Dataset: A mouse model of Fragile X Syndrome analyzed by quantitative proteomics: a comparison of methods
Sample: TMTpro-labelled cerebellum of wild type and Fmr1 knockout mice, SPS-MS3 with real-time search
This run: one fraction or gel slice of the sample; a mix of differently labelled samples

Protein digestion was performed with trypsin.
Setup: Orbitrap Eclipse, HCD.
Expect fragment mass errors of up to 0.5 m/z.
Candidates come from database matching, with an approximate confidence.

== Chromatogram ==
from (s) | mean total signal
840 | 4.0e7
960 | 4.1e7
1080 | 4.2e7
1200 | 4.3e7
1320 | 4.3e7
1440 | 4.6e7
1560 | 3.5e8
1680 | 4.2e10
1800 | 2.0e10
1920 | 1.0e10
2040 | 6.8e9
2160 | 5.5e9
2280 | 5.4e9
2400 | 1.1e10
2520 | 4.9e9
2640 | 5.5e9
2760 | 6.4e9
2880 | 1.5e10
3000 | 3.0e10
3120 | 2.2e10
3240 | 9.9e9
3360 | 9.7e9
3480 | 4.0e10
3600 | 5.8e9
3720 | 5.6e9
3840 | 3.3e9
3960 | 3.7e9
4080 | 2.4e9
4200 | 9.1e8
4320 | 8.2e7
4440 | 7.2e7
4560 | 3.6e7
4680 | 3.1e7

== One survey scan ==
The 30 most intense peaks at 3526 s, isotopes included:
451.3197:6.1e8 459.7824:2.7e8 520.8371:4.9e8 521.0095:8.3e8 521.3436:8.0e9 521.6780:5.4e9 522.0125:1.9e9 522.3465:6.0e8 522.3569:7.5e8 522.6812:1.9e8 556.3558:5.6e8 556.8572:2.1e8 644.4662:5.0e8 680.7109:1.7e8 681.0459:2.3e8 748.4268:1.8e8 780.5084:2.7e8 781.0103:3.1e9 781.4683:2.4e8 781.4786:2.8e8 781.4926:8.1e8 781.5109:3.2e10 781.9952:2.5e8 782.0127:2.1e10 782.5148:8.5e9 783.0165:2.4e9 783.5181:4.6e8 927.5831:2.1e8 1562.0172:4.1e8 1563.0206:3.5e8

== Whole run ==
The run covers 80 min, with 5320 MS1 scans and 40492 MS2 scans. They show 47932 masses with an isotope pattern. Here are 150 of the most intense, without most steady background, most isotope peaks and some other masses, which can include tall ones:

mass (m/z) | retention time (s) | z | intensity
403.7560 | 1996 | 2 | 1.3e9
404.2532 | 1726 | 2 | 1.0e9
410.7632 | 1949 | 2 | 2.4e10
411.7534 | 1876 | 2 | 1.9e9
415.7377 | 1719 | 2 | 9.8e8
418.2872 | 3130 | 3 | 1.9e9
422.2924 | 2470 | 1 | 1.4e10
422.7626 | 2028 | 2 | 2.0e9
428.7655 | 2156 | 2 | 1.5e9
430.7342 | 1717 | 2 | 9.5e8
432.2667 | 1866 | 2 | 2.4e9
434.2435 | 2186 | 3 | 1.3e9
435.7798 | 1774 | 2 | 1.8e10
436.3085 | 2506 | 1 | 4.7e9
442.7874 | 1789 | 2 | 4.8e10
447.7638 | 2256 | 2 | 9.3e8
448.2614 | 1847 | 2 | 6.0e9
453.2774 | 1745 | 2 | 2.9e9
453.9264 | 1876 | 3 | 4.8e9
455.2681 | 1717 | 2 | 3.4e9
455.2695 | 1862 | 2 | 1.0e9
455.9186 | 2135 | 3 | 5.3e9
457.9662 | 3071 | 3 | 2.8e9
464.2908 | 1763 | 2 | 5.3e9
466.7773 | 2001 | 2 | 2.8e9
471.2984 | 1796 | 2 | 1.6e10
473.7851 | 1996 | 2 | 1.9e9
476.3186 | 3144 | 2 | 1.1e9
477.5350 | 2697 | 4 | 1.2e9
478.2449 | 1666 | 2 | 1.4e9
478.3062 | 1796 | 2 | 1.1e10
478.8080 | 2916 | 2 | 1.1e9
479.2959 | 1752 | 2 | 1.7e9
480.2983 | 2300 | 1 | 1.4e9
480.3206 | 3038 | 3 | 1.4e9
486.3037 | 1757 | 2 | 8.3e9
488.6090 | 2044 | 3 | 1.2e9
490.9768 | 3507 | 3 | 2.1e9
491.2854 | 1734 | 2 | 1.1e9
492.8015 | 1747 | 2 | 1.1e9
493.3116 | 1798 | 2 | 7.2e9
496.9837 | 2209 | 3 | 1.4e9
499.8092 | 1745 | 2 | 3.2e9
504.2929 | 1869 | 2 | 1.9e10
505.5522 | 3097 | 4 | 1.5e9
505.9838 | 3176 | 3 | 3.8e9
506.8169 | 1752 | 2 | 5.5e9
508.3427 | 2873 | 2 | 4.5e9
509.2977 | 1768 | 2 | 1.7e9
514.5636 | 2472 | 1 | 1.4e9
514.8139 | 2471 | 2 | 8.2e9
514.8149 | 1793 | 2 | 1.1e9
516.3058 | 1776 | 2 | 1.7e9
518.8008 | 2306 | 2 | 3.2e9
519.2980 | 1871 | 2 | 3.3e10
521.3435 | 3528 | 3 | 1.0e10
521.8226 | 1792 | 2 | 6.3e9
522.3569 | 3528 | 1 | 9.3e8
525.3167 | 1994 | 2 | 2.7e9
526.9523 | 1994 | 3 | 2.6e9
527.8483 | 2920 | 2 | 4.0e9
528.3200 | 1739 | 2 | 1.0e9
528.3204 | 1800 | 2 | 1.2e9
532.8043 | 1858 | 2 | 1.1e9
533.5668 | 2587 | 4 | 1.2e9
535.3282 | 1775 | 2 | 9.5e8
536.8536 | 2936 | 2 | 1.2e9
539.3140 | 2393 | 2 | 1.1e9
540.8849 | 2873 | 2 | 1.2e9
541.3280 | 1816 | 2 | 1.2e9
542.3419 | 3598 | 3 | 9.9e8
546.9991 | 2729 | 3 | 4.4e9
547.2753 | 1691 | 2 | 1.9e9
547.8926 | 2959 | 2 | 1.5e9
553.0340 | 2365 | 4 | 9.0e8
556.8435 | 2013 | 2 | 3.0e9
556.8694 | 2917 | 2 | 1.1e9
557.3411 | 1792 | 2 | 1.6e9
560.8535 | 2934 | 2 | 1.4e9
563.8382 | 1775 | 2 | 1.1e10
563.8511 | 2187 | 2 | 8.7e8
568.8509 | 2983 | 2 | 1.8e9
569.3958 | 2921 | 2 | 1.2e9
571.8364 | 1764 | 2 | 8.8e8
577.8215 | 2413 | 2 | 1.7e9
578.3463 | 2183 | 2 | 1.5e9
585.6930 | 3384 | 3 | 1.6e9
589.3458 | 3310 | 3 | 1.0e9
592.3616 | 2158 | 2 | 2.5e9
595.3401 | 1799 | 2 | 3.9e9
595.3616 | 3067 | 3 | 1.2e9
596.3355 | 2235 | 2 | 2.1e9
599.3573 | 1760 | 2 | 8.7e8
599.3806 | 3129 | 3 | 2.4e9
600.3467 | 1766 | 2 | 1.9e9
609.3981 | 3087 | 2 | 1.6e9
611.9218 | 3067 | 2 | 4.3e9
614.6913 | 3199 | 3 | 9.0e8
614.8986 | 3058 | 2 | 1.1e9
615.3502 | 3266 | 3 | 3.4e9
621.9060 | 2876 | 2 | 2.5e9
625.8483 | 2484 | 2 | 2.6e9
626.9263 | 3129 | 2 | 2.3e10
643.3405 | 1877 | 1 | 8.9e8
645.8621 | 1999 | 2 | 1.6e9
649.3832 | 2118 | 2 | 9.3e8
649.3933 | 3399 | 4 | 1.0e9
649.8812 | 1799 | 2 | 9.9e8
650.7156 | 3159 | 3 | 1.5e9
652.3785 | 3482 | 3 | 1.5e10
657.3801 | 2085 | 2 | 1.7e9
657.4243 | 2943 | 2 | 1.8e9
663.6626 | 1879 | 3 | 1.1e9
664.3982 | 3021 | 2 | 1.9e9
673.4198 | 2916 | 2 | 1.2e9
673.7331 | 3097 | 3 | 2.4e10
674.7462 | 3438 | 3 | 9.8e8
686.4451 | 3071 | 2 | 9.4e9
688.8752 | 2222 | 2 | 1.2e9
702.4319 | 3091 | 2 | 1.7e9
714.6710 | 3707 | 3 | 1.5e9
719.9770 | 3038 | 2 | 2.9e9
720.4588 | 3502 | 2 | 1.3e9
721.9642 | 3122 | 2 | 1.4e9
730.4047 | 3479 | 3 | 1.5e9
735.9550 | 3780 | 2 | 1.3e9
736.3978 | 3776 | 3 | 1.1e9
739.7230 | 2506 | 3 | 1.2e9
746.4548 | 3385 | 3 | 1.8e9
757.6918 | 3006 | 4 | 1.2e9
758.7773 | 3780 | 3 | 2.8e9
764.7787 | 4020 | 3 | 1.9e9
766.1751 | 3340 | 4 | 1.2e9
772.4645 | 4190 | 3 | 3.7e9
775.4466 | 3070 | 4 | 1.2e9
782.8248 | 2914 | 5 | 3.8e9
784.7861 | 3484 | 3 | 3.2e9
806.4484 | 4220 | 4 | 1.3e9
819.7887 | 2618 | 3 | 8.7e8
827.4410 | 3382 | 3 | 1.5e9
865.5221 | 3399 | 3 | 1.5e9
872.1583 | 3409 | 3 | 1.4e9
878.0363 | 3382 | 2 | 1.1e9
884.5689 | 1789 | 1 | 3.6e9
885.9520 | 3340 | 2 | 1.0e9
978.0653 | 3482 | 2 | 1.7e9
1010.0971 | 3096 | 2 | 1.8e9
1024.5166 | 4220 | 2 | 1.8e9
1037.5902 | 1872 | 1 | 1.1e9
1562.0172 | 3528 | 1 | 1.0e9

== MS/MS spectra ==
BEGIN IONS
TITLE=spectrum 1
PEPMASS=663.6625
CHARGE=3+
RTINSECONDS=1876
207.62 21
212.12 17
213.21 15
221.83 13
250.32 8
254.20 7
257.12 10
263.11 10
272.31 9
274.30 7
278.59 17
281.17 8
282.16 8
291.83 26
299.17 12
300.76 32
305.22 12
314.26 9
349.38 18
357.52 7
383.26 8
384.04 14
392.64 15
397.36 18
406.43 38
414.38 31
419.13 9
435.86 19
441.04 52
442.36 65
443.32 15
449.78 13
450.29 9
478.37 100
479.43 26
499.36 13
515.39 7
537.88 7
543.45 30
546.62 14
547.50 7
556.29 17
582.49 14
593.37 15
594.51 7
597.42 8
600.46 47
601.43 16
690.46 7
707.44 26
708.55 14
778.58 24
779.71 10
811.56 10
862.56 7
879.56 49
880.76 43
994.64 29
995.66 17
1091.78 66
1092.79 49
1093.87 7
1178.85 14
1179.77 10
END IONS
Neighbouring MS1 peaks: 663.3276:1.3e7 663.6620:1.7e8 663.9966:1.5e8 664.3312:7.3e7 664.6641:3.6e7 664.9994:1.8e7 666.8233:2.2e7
Fragment assignments: 478.37 y4; 1091.78 y10; 442.36 b1; 1092.79 y10+i; 879.56 y8; 600.46 b3; 406.43 b5^2; 300.76 b3^2; 414.38 a1; 543.45 b2; 994.64 y9; 479.43 y4+i; 707.44 y6; 778.58 y7; 349.38 b4^2; 601.43 b3+i; 593.37 y5; 443.32 b1+i; 546.62 y10^2; 708.55 y6+i; 582.49 b3-H2O; 449.78 b6^2; 221.83 b1^2; 779.71 y7+i; 811.56 b5; 272.31 b2^2; 597.42 b9-H2O^2; 862.56 y8-NH3; 274.30 y2; 515.39 a2; 594.51 y5+i
Proposed sequence: [+304.2071]-HTGPNSPDTANDGFVR - 99%

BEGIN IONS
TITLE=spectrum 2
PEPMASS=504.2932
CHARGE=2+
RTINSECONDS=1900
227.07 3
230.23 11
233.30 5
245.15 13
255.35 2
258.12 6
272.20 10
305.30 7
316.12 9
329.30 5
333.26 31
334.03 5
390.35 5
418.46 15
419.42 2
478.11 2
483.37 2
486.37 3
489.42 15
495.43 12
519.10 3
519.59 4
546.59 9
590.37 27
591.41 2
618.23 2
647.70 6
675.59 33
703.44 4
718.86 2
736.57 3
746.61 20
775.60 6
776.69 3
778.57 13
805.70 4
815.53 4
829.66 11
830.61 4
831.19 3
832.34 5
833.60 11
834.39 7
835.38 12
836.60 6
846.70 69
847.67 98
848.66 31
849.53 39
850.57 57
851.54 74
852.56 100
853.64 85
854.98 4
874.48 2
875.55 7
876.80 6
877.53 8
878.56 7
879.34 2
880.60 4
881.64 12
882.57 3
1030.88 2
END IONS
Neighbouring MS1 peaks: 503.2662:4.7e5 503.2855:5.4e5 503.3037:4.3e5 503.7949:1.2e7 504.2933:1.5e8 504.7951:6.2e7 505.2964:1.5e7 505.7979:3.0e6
Fragment assignments: 675.59 b4; 333.26 y3; 590.37 y6; 746.61 b5; 418.46 b1; 489.42 b2; 495.43 precursor-H2O^2; 833.60 b6; 546.59 b3; 390.35 a1; 815.53 b6-H2O; 591.41 y6+i; 419.42 b1+i
Proposed sequence: [+304.2071]-IAGEASR - 95%

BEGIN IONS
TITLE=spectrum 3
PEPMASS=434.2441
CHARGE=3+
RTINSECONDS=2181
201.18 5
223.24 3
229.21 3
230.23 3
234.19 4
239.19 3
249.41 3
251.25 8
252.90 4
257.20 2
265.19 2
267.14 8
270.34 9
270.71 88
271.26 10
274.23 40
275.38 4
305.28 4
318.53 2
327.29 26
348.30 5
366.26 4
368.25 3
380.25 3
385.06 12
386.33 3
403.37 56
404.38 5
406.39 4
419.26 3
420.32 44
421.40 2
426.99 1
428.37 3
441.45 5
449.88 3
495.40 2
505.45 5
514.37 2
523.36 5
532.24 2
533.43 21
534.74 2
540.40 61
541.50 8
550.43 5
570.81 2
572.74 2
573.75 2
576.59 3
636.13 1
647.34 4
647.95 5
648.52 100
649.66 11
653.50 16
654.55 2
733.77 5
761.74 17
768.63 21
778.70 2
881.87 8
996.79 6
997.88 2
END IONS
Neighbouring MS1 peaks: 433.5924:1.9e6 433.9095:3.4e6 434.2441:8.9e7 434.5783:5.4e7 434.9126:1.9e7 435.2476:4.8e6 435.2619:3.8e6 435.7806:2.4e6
Fragment assignments: 648.52 b3; 270.71 y4^2; 540.40 y4; 403.37 y3; 420.32 b1; 274.23 y2; 327.29 y5^2; 533.43 b2; 768.63 y6; 761.74 b4; 653.50 y5; 385.06 y6^2; 649.66 b3+i; 541.50 y4+i; 404.38 y3+i; 449.88 b5^2; 386.33 y3-NH3; 421.40 b1+i; 654.55 y5+i
Proposed sequence: [+304.2071]-DIDIHEVR - 99%

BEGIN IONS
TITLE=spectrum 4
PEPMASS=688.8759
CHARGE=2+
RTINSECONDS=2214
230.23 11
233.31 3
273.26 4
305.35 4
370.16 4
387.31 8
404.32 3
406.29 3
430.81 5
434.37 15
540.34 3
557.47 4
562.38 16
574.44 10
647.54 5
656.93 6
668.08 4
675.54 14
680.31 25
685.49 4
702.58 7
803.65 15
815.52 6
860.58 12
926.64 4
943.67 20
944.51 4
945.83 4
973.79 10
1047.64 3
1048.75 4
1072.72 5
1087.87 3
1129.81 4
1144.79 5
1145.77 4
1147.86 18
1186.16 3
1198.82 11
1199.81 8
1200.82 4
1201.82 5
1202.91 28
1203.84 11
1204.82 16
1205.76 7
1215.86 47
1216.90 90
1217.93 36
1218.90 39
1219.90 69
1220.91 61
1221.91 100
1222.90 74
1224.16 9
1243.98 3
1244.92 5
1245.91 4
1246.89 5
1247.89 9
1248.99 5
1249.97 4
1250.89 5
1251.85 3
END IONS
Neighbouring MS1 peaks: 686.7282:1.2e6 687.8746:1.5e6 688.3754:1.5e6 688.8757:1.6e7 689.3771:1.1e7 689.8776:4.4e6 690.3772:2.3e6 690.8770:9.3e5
Fragment assignments: 1202.91 b8; 680.31 precursor-H2O^2; 943.67 y8; 562.38 b2; 803.65 b4; 434.37 b1; 675.54 b3; 860.58 b5; 1203.84 b8+i; 574.44 y5; 973.79 b6; 387.31 y3-NH3; 702.58 y6; 815.52 y7; 647.54 a3; 685.49 y6-NH3; 944.51 y8+i; 926.64 y8-NH3; 273.26 y2-NH3; 557.47 y5-NH3; 1087.87 b7; 404.32 y3
Proposed sequence: [+304.2071]-EQLQGLNDR - 99%

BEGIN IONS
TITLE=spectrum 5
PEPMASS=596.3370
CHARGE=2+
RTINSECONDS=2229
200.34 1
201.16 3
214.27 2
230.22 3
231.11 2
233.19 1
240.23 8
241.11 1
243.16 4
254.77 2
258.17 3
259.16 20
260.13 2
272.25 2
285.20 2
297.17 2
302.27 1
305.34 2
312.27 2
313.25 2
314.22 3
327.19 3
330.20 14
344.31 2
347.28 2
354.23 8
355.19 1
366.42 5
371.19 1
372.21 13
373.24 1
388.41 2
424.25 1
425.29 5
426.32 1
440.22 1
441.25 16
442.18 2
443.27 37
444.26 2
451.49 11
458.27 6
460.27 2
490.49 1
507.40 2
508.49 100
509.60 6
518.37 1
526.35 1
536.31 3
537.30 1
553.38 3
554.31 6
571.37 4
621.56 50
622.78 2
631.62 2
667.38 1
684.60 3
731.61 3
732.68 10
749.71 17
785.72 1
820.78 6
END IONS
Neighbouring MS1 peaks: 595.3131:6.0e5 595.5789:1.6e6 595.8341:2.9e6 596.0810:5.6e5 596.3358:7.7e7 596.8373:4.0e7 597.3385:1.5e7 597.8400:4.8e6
Fragment assignments: 508.49 y2; 621.56 y3; 443.27 b5; 749.71 y4; 372.21 b4; 451.49 y1; 354.23 b4-H2O; 240.23 b3-H2O; 820.78 y5; 509.60 y2+i; 554.31 b6-NH3; 425.29 b5-H2O; 571.37 b6; 201.16 b2; 258.17 b3; 553.38 b6-H2O; 684.60 b7; 230.22 a3; 731.61 y4-H2O; 444.26 b5+i; 373.24 b4+i
Proposed sequence: [+42.0106]-ASGNAQIGK[+304.2071] - 99%

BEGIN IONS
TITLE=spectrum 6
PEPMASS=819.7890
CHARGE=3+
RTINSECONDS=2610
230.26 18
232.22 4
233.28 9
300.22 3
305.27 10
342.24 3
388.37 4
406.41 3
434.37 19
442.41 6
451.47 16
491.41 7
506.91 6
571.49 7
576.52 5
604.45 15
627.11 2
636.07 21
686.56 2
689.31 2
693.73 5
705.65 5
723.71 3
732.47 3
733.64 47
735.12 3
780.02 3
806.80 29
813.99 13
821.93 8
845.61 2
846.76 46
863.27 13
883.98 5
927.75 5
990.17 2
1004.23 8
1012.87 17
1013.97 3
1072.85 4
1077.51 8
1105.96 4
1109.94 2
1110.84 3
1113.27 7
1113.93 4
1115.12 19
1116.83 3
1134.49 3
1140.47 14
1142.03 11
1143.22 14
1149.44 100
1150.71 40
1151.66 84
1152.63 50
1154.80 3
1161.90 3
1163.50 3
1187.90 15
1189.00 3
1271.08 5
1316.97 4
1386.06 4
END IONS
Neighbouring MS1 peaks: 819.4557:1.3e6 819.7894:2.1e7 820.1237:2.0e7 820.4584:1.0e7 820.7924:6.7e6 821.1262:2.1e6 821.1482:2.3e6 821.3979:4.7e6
Fragment assignments: 733.64 b4; 846.76 b5; 806.80 y8^2; 636.07 y5^2; 434.37 b1; 1012.87 y3 or y12^2; 451.47 y1; 1187.90 b8; 604.45 b3; 813.99 precursor-H2O^3; 863.27 y9^2; 1142.03 y4; 491.41 b2; 576.52 a3; 883.98 y2; 927.75 y10^2; 693.73 y6^2; 1271.08 y5; 705.65 a4; 1072.85 b7; 1316.97 b9; 1386.06 y6; 406.41 a1; 1189.00 b8+i; 723.71 b10^2
Proposed sequence: [+304.2071]-EGLELPEDEEEK[+304.2071]K[+304.2071] - 99%

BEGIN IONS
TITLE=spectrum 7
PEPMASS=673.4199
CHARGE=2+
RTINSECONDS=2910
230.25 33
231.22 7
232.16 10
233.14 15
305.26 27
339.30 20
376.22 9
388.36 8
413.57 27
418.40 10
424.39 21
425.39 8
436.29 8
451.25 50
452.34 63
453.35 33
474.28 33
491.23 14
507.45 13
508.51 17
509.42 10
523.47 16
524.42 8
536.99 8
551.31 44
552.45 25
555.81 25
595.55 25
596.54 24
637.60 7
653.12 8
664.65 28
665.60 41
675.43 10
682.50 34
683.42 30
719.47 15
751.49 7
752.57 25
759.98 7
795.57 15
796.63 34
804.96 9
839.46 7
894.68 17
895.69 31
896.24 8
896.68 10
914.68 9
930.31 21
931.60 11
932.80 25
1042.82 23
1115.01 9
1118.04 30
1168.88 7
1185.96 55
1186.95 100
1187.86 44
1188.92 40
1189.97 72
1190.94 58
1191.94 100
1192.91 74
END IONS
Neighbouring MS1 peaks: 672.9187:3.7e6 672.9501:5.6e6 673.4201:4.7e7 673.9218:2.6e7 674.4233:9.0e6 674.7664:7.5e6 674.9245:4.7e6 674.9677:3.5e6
Fragment assignments: 452.34 b1; 451.25 y1; 551.31 b2; 682.50 y4; 895.69 b6; 595.55 y3; 424.39 a1; 508.51 y2; 894.68 y6; 523.47 a2; 795.57 y5; 751.49 b4
Proposed sequence: [+304.2071]-FVLSSGK[+304.2071] - 99%

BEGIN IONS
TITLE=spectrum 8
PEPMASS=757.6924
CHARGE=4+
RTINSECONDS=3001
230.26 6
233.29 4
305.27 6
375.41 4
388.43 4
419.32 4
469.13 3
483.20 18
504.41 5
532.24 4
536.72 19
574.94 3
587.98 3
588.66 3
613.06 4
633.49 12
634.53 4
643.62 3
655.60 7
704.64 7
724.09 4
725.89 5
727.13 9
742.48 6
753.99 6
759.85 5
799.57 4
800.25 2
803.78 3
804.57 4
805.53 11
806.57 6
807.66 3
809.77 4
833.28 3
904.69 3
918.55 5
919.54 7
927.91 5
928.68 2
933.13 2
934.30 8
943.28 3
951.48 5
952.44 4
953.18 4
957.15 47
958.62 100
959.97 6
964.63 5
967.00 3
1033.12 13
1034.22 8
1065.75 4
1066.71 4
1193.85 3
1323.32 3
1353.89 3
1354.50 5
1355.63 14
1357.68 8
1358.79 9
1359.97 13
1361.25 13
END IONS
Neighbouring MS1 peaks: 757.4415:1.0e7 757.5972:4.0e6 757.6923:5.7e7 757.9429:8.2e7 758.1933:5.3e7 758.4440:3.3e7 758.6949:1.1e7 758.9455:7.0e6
Fragment assignments: 483.20 b3^2; 633.49 y5; 805.53 y7; 806.57 y7+i; 964.63 b3; 532.24 b2; 419.32 b1; 634.53 y5+i
Proposed sequence: [+304.2071]-NLK[+304.2071]PIK[+304.2071]PMQFLGDEETVR - 99%

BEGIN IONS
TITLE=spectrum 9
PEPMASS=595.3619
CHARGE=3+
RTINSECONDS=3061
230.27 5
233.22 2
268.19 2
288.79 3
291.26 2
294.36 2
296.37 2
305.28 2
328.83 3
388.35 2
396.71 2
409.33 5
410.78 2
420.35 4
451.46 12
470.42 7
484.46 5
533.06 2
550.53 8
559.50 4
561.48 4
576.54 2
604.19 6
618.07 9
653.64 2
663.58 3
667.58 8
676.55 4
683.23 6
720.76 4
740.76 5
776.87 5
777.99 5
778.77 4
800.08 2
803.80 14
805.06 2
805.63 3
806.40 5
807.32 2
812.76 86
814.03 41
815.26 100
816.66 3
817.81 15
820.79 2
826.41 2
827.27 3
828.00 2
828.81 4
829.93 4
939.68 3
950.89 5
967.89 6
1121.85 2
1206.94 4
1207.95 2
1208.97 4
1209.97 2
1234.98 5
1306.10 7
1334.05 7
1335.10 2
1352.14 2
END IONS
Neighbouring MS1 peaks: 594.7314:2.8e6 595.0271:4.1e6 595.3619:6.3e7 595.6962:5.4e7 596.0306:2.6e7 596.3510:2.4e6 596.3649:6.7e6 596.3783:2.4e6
Fragment assignments: 817.81 y5; 803.80 b4-NH3; 451.46 y1; 618.07 b8^2; 550.53 y2; 667.58 b9^2; 1334.05 b9; 967.89 b5; 683.23 y9^2; 484.46 b5^2; 1234.98 b8; 720.76 y4; 1208.97 y8; 420.35 b1; 559.50 b2-NH3; 561.48 b7^2; 663.58 y3; 1121.85 b7; 820.79 b4; 1335.10 b9+i; 576.54 b2; 1209.97 y8+i
Proposed sequence: [+304.2071]-DRPFFPGLVK[+304.2071] - 99%

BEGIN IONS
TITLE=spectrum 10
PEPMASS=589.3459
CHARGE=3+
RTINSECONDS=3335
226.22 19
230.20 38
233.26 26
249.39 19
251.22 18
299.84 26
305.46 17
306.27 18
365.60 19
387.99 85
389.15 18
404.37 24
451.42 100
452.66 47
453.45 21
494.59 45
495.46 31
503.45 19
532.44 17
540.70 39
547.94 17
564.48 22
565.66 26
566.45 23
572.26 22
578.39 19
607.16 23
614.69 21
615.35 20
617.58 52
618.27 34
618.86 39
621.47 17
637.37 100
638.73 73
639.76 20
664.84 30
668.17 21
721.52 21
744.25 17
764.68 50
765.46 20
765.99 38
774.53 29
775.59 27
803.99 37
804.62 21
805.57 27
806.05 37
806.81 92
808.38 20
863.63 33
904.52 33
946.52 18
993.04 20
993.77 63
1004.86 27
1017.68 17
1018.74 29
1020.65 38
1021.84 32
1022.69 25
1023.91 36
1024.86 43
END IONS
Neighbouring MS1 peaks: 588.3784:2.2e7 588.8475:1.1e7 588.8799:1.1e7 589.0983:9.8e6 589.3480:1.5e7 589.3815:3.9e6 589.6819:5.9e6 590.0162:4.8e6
Fragment assignments: 451.42 y1; 637.37 y2; 387.99 y3^2; 617.58 b3; 764.68 b4; 863.63 b5; 774.53 y3; 565.66 b7^2; 226.22 y1^2
Proposed sequence: [+304.2071]-LAQFVEHWK[+304.2071] - 98%

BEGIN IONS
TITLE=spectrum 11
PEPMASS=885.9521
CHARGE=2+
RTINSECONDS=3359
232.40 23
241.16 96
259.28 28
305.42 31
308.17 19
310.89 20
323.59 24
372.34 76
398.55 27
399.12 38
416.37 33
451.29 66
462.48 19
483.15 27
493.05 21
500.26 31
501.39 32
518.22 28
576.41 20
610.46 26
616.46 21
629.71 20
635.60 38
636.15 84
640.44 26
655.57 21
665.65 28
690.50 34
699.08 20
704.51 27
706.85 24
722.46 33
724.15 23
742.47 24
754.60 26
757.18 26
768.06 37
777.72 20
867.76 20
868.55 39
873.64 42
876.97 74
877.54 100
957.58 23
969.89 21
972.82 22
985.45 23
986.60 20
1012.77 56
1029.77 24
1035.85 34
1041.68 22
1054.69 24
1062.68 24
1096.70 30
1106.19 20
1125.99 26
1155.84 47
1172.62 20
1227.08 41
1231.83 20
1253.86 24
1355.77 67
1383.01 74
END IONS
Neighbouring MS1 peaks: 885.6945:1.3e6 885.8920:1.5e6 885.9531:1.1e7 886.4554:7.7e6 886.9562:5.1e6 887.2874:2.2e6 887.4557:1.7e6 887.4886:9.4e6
Fragment assignments: 241.16 b2-H2O; 636.15 y10^2; 372.34 b3; 876.97 precursor-H2O^2; 1355.77 b11; 1155.84 b9; 873.64 y7; 416.37 y3; 501.39 b4; 259.28 b2; 757.18 y12^2; 1029.77 y8; 1253.86 y10-NH3; 742.47 b6; 616.46 y5
Proposed sequence: [+42.0106]-SELEQLRQEAEQLR - 99%

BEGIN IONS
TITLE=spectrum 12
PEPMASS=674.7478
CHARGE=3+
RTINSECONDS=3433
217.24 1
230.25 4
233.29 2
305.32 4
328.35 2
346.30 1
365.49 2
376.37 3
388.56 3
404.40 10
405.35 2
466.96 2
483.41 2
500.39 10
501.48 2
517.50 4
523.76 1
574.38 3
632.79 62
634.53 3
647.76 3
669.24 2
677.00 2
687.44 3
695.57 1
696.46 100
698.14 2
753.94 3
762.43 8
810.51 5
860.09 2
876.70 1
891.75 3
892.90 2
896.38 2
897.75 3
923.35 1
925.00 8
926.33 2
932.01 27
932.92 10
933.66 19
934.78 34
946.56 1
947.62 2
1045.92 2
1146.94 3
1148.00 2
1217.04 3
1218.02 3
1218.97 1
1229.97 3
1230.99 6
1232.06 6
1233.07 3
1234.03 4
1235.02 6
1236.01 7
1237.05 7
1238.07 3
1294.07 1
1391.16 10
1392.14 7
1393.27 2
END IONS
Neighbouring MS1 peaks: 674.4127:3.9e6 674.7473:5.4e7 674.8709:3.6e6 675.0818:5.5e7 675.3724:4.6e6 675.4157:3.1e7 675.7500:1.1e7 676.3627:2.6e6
Fragment assignments: 632.79 b3; 404.40 b1; 500.39 y4; 1391.16 y9; 925.00 b11^2; 762.43 b8^2; 1392.14 y9+i; 517.50 b2; 1146.94 y7; 376.37 a1; 647.76 y8^2; 501.48 y4+i; 483.41 y4-NH3; 1148.00 y7+i; 1045.92 y6; 405.35 b1+i; 1294.07 y8
Proposed sequence: [+304.2071]-VLDPFTIK[+304.2071]PLDR - 99%

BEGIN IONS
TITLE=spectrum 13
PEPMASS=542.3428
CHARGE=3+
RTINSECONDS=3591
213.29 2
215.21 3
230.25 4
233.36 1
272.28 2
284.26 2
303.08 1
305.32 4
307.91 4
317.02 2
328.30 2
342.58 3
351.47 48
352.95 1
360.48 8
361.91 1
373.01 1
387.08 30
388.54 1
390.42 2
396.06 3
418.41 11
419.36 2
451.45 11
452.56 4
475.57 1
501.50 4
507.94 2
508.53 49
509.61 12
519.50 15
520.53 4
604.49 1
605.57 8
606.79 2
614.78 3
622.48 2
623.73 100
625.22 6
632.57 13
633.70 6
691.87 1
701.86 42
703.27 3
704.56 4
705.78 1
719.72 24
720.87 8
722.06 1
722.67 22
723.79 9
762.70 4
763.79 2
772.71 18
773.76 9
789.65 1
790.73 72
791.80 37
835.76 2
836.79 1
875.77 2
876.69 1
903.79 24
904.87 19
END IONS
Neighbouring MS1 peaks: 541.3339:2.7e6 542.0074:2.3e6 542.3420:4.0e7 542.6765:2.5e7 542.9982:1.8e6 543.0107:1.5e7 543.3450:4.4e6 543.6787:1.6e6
Fragment assignments: 623.73 y3; 790.73 b5; 508.53 y2; 791.80 b5+i; 387.08 b5-H2O^2; 903.79 b6; 719.72 b4; 722.67 y4; 772.71 b5-H2O; 519.50 b2; 632.57 b3; 509.61 y2+i; 418.41 b1 or y5^2; 451.45 y1; 773.76 b5-H2O+i; 723.79 y4+i; 360.48 b4^2; 720.87 b4+i; 605.57 y3-H2O; 633.70 b3+i; 501.50 b2-H2O; 520.53 b2+i; 704.56 y4-H2O; 396.06 b5^2
Proposed sequence: [+304.2071]-LTLSALVDGK[+304.2071] - 99%

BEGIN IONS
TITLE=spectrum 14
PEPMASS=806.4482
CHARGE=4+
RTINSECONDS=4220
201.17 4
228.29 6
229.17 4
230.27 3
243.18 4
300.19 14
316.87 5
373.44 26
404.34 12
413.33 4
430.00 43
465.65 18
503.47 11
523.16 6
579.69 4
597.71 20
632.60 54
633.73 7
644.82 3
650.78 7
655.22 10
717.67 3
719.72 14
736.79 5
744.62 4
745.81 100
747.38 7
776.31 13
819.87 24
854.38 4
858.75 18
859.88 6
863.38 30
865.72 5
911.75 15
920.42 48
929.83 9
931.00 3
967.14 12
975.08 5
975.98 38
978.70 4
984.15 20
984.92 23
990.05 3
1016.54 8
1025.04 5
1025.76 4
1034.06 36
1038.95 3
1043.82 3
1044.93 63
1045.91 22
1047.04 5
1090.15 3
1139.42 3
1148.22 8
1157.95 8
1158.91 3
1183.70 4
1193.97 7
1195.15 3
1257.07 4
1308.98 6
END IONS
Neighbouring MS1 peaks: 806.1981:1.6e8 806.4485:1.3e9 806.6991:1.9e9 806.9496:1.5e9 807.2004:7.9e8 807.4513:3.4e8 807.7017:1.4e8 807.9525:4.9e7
Fragment assignments: 745.81 b4; 1044.93 b7; 632.60 b3; 920.42 y13^2; 430.00 b5^2; 863.38 y12^2; 373.44 b4^2; 819.87 y11^2; 1045.91 b7+i; 597.71 y7^2; 984.15 y14^2; 858.75 b5; 465.65 b6^2; 911.75 b6-H2O or y13-NH3^2; 719.72 y9^2 or y3-NH3; 776.31 y10^2; 404.34 b1; 503.47 b2; 655.22 y8^2; 929.83 b6; 1157.95 b8; 633.73 b3+i; 1193.97 y7; 1308.98 y8; 859.88 b5+i; 736.79 y3; 865.72 y4; 1257.07 b9; 978.70 y5; 1195.15 y7+i; 1158.91 b8+i; 717.67 a4; 931.00 b6+i
Proposed sequence: [+304.2071]-VVELLADIVQNSSLEDSQIEK[+304.2071]ER - 99%

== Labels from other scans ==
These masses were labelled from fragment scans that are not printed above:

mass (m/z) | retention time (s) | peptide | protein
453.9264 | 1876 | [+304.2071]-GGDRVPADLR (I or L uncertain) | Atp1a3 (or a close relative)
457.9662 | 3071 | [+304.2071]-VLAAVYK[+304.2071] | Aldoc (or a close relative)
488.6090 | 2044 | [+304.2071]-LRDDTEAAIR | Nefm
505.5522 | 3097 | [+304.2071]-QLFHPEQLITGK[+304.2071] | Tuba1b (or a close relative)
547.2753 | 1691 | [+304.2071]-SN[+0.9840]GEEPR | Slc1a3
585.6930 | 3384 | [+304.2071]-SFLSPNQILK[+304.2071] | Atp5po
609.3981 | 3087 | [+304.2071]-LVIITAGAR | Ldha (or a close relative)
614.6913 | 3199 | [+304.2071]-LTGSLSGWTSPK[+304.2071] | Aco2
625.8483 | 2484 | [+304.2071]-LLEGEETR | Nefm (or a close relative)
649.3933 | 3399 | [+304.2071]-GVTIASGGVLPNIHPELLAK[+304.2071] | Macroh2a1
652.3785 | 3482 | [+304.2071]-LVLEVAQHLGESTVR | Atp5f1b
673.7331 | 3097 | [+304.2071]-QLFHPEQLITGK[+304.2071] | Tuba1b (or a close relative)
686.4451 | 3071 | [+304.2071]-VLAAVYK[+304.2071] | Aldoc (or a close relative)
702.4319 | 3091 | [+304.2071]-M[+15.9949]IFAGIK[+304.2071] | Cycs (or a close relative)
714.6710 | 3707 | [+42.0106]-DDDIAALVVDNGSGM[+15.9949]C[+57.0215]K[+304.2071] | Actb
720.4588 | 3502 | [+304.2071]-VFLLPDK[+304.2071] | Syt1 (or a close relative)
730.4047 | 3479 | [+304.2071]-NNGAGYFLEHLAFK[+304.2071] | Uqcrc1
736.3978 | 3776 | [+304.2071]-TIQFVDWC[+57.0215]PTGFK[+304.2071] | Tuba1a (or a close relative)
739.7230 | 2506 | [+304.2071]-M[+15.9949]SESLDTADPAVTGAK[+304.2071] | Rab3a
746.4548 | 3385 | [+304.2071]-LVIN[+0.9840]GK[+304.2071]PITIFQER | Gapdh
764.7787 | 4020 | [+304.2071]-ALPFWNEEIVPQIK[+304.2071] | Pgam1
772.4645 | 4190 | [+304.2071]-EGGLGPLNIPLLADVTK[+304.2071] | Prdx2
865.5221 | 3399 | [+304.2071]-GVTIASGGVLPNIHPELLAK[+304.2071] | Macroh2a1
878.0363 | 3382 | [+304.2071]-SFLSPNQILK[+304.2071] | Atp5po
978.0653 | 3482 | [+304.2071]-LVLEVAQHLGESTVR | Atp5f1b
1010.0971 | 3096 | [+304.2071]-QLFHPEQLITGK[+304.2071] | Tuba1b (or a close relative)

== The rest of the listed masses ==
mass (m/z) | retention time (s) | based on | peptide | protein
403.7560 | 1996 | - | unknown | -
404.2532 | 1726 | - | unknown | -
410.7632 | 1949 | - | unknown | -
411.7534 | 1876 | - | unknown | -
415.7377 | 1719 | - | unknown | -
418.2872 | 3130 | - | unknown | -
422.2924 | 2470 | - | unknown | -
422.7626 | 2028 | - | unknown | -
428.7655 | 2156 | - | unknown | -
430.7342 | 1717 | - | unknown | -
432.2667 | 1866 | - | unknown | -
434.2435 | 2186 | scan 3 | [+304.2071]-DIDIHEVR | Hnrnpu
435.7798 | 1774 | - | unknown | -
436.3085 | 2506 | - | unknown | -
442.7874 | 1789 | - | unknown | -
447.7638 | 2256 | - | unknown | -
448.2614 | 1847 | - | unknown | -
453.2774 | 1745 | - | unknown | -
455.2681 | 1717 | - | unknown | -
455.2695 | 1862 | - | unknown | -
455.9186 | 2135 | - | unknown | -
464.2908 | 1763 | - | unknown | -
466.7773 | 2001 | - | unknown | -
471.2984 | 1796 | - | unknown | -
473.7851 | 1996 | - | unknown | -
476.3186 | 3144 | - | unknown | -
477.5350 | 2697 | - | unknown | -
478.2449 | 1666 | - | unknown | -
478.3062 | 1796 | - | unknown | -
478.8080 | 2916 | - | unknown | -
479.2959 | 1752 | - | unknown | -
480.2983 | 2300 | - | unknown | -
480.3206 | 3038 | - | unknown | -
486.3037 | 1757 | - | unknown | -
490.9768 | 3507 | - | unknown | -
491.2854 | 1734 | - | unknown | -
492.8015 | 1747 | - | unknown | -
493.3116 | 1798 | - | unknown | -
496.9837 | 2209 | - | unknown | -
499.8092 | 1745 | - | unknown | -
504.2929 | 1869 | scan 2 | [+304.2071]-IAGEASR | H2bc4 (or a close relative)
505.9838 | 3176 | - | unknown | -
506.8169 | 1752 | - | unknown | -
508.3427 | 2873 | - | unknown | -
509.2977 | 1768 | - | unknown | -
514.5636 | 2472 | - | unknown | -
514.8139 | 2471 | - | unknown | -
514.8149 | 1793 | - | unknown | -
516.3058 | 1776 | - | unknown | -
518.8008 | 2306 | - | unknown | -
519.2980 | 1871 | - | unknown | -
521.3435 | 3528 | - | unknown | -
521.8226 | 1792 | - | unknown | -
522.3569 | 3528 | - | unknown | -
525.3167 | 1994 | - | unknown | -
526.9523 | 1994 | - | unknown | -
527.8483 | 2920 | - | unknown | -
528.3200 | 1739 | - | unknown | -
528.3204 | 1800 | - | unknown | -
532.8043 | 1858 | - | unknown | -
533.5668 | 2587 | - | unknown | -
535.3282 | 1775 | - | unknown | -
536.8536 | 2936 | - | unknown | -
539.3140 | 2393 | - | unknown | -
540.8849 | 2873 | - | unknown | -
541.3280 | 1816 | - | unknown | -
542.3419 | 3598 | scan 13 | [+304.2071]-LTLSALVDGK[+304.2071] | Vdac2
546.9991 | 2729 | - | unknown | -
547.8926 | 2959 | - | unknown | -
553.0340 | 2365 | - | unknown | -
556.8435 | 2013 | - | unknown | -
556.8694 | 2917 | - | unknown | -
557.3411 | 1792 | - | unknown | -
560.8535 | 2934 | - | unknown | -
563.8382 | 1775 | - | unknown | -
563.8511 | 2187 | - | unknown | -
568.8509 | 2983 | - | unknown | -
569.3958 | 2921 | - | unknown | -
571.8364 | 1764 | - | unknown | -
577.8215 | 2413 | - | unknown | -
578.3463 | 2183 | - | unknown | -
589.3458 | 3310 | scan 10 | [+304.2071]-LAQFVEHWK[+304.2071] | Sptan1
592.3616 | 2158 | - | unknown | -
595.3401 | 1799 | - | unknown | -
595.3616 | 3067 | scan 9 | [+304.2071]-DRPFFPGLVK[+304.2071] | Nme1nme2
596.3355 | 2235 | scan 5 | [+42.0106]-ASGNAQIGK[+304.2071] | Prdx2
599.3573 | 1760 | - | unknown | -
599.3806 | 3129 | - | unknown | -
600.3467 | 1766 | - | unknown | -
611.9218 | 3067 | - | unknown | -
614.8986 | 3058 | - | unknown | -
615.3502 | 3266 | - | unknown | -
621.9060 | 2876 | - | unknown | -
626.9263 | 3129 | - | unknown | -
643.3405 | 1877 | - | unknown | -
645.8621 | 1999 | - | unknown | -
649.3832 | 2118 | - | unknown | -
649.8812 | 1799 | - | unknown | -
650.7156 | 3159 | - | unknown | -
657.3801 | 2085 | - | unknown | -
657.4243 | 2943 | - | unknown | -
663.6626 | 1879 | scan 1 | [+304.2071]-HTGPNSPDTANDGFVR | Hnrnph1 (or a close relative)
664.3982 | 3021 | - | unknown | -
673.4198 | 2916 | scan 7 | [+304.2071]-FVLSSGK[+304.2071] | Calr
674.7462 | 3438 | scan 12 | [+304.2071]-VLDPFTIK[+304.2071]PLDR | Tkt
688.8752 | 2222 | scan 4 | [+304.2071]-EQLQGLNDR | Nefm (or a close relative)
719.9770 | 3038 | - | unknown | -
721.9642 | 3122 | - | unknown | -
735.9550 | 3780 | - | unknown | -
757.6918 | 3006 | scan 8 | [+304.2071]-NLK[+304.2071]PIK[+304.2071]PMQFLGDEETVR | Pgam1
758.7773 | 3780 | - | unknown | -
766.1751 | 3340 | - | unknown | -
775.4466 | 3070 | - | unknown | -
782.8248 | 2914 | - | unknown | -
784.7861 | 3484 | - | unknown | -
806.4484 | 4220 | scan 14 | [+304.2071]-VVELLADIVQNSSLEDSQIEK[+304.2071]ER | Uqcrc1
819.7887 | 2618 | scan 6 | [+304.2071]-EGLELPEDEEEK[+304.2071]K[+304.2071] | Hsp90ab1 (or a close relative)
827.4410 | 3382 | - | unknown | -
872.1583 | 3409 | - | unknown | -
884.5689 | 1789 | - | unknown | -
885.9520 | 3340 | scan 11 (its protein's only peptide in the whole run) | [+42.0106]-SELEQLRQEAEQLR | Gnb2 (or a close relative) (rests on one peptide)
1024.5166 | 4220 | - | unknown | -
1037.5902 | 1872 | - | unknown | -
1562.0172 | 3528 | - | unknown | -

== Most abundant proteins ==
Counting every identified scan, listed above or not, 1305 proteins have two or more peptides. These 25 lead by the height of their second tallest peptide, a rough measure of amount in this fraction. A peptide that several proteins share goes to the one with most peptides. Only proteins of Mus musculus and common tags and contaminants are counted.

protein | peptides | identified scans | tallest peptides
Histone H2B type 1-C/E/G (H2bc4, Q6ZWY9) (or a close relative) | 6 | 41 | 3.2e10 1.9e10 3.5e9
Sodium/potassium-transporting ATPase subunit alpha-3 (Atp1a3, Q6PIC6) | 5 | 11 | 5.1e9 4.8e9 1.4e7
Peroxiredoxin-2 (Prdx2, Q61171) | 3 | 10 | 3.7e9 2.1e9 4.4e7
Cytochrome b-c1 complex subunit 1, mitochondrial (Uqcrc1, Q9CZ13) | 6 | 7 | 1.5e9 1.3e9 1.9e8
Neurofilament medium polypeptide (Nefm, P08553) | 10 | 18 | 2.6e9 1.2e9 1.2e9
Phosphoglycerate mutase 1 (Pgam1, Q9DBJ1) | 4 | 11 | 1.9e9 1.2e9 8.1e7
Calreticulin (Calr, P14211) | 3 | 6 | 1.3e9 1.2e9 7.3e8
Spectrin alpha chain, non-erythrocytic 1 (Sptan1, P16546) | 29 | 34 | 1.0e9 5.6e8 5.1e8
Vimentin (Vim, P20152) | 4 | 5 | 6.1e8 5.6e8 3.7e7
14-3-3 protein gamma (Ywhag, P61982) | 6 | 10 | 6.8e9 5.2e8 5.5e6
Plasma membrane calcium-transporting ATPase 2 (Atp2b2, Q9R0K7) | 9 | 13 | 8.3e8 4.1e8 7.2e7
Actin, cytoplasmic 1 (Actb, P60710) | 9 | 13 | 1.5e9 4.0e8 2.0e7
Citrate synthase, mitochondrial (Cs, Q9CZU6) | 5 | 8 | 7.6e8 3.9e8 5.1e7
Cytochrome b-c1 complex subunit 7 (Uqcrb, Q9D855) | 4 | 5 | 7.7e8 3.9e8 9.9e7
Alpha-internexin (Ina, P46660) | 2 | 2 | 4.0e8 3.8e8
Cell cycle exit and neuronal differentiation protein 1 (Cend1, Q9JKC6) | 3 | 7 | 4.2e8 3.5e8 2.2e6
Ubiquitin-like modifier-activating enzyme 1 (Uba1, Q02053) | 6 | 7 | 3.4e8 3.4e8 5.9e7
Alpha-enolase (Eno1, P17182) | 11 | 20 | 3.4e8 3.3e8 9.0e6
Transitional endoplasmic reticulum ATPase (Vcp, Q01853) | 6 | 6 | 4.2e8 3.0e8 2.8e8
4-aminobutyrate aminotransferase, mitochondrial (Abat, P61922) | 3 | 5 | 4.3e8 3.0e8 1.1e8
Calmodulin-1 (Calm1, P0DP26) | 3 | 4 | 3.7e8 2.9e8 1.7e8
Peptidyl-prolyl cis-trans isomerase A (Ppia, P17742) | 4 | 15 | 5.0e8 2.6e8 1.6e8
Transcription elongation factor A protein-like 5 (Tceal5, Q8CCT4) | 3 | 4 | 4.6e8 2.6e8 4.4e7
Ankyrin-2 (Ank2, Q8C8R3) | 15 | 15 | 2.7e8 2.5e8 7.3e7
Small ribosomal subunit protein eS25 (Rps25, P62852) | 2 | 3 | 3.7e8 2.5e8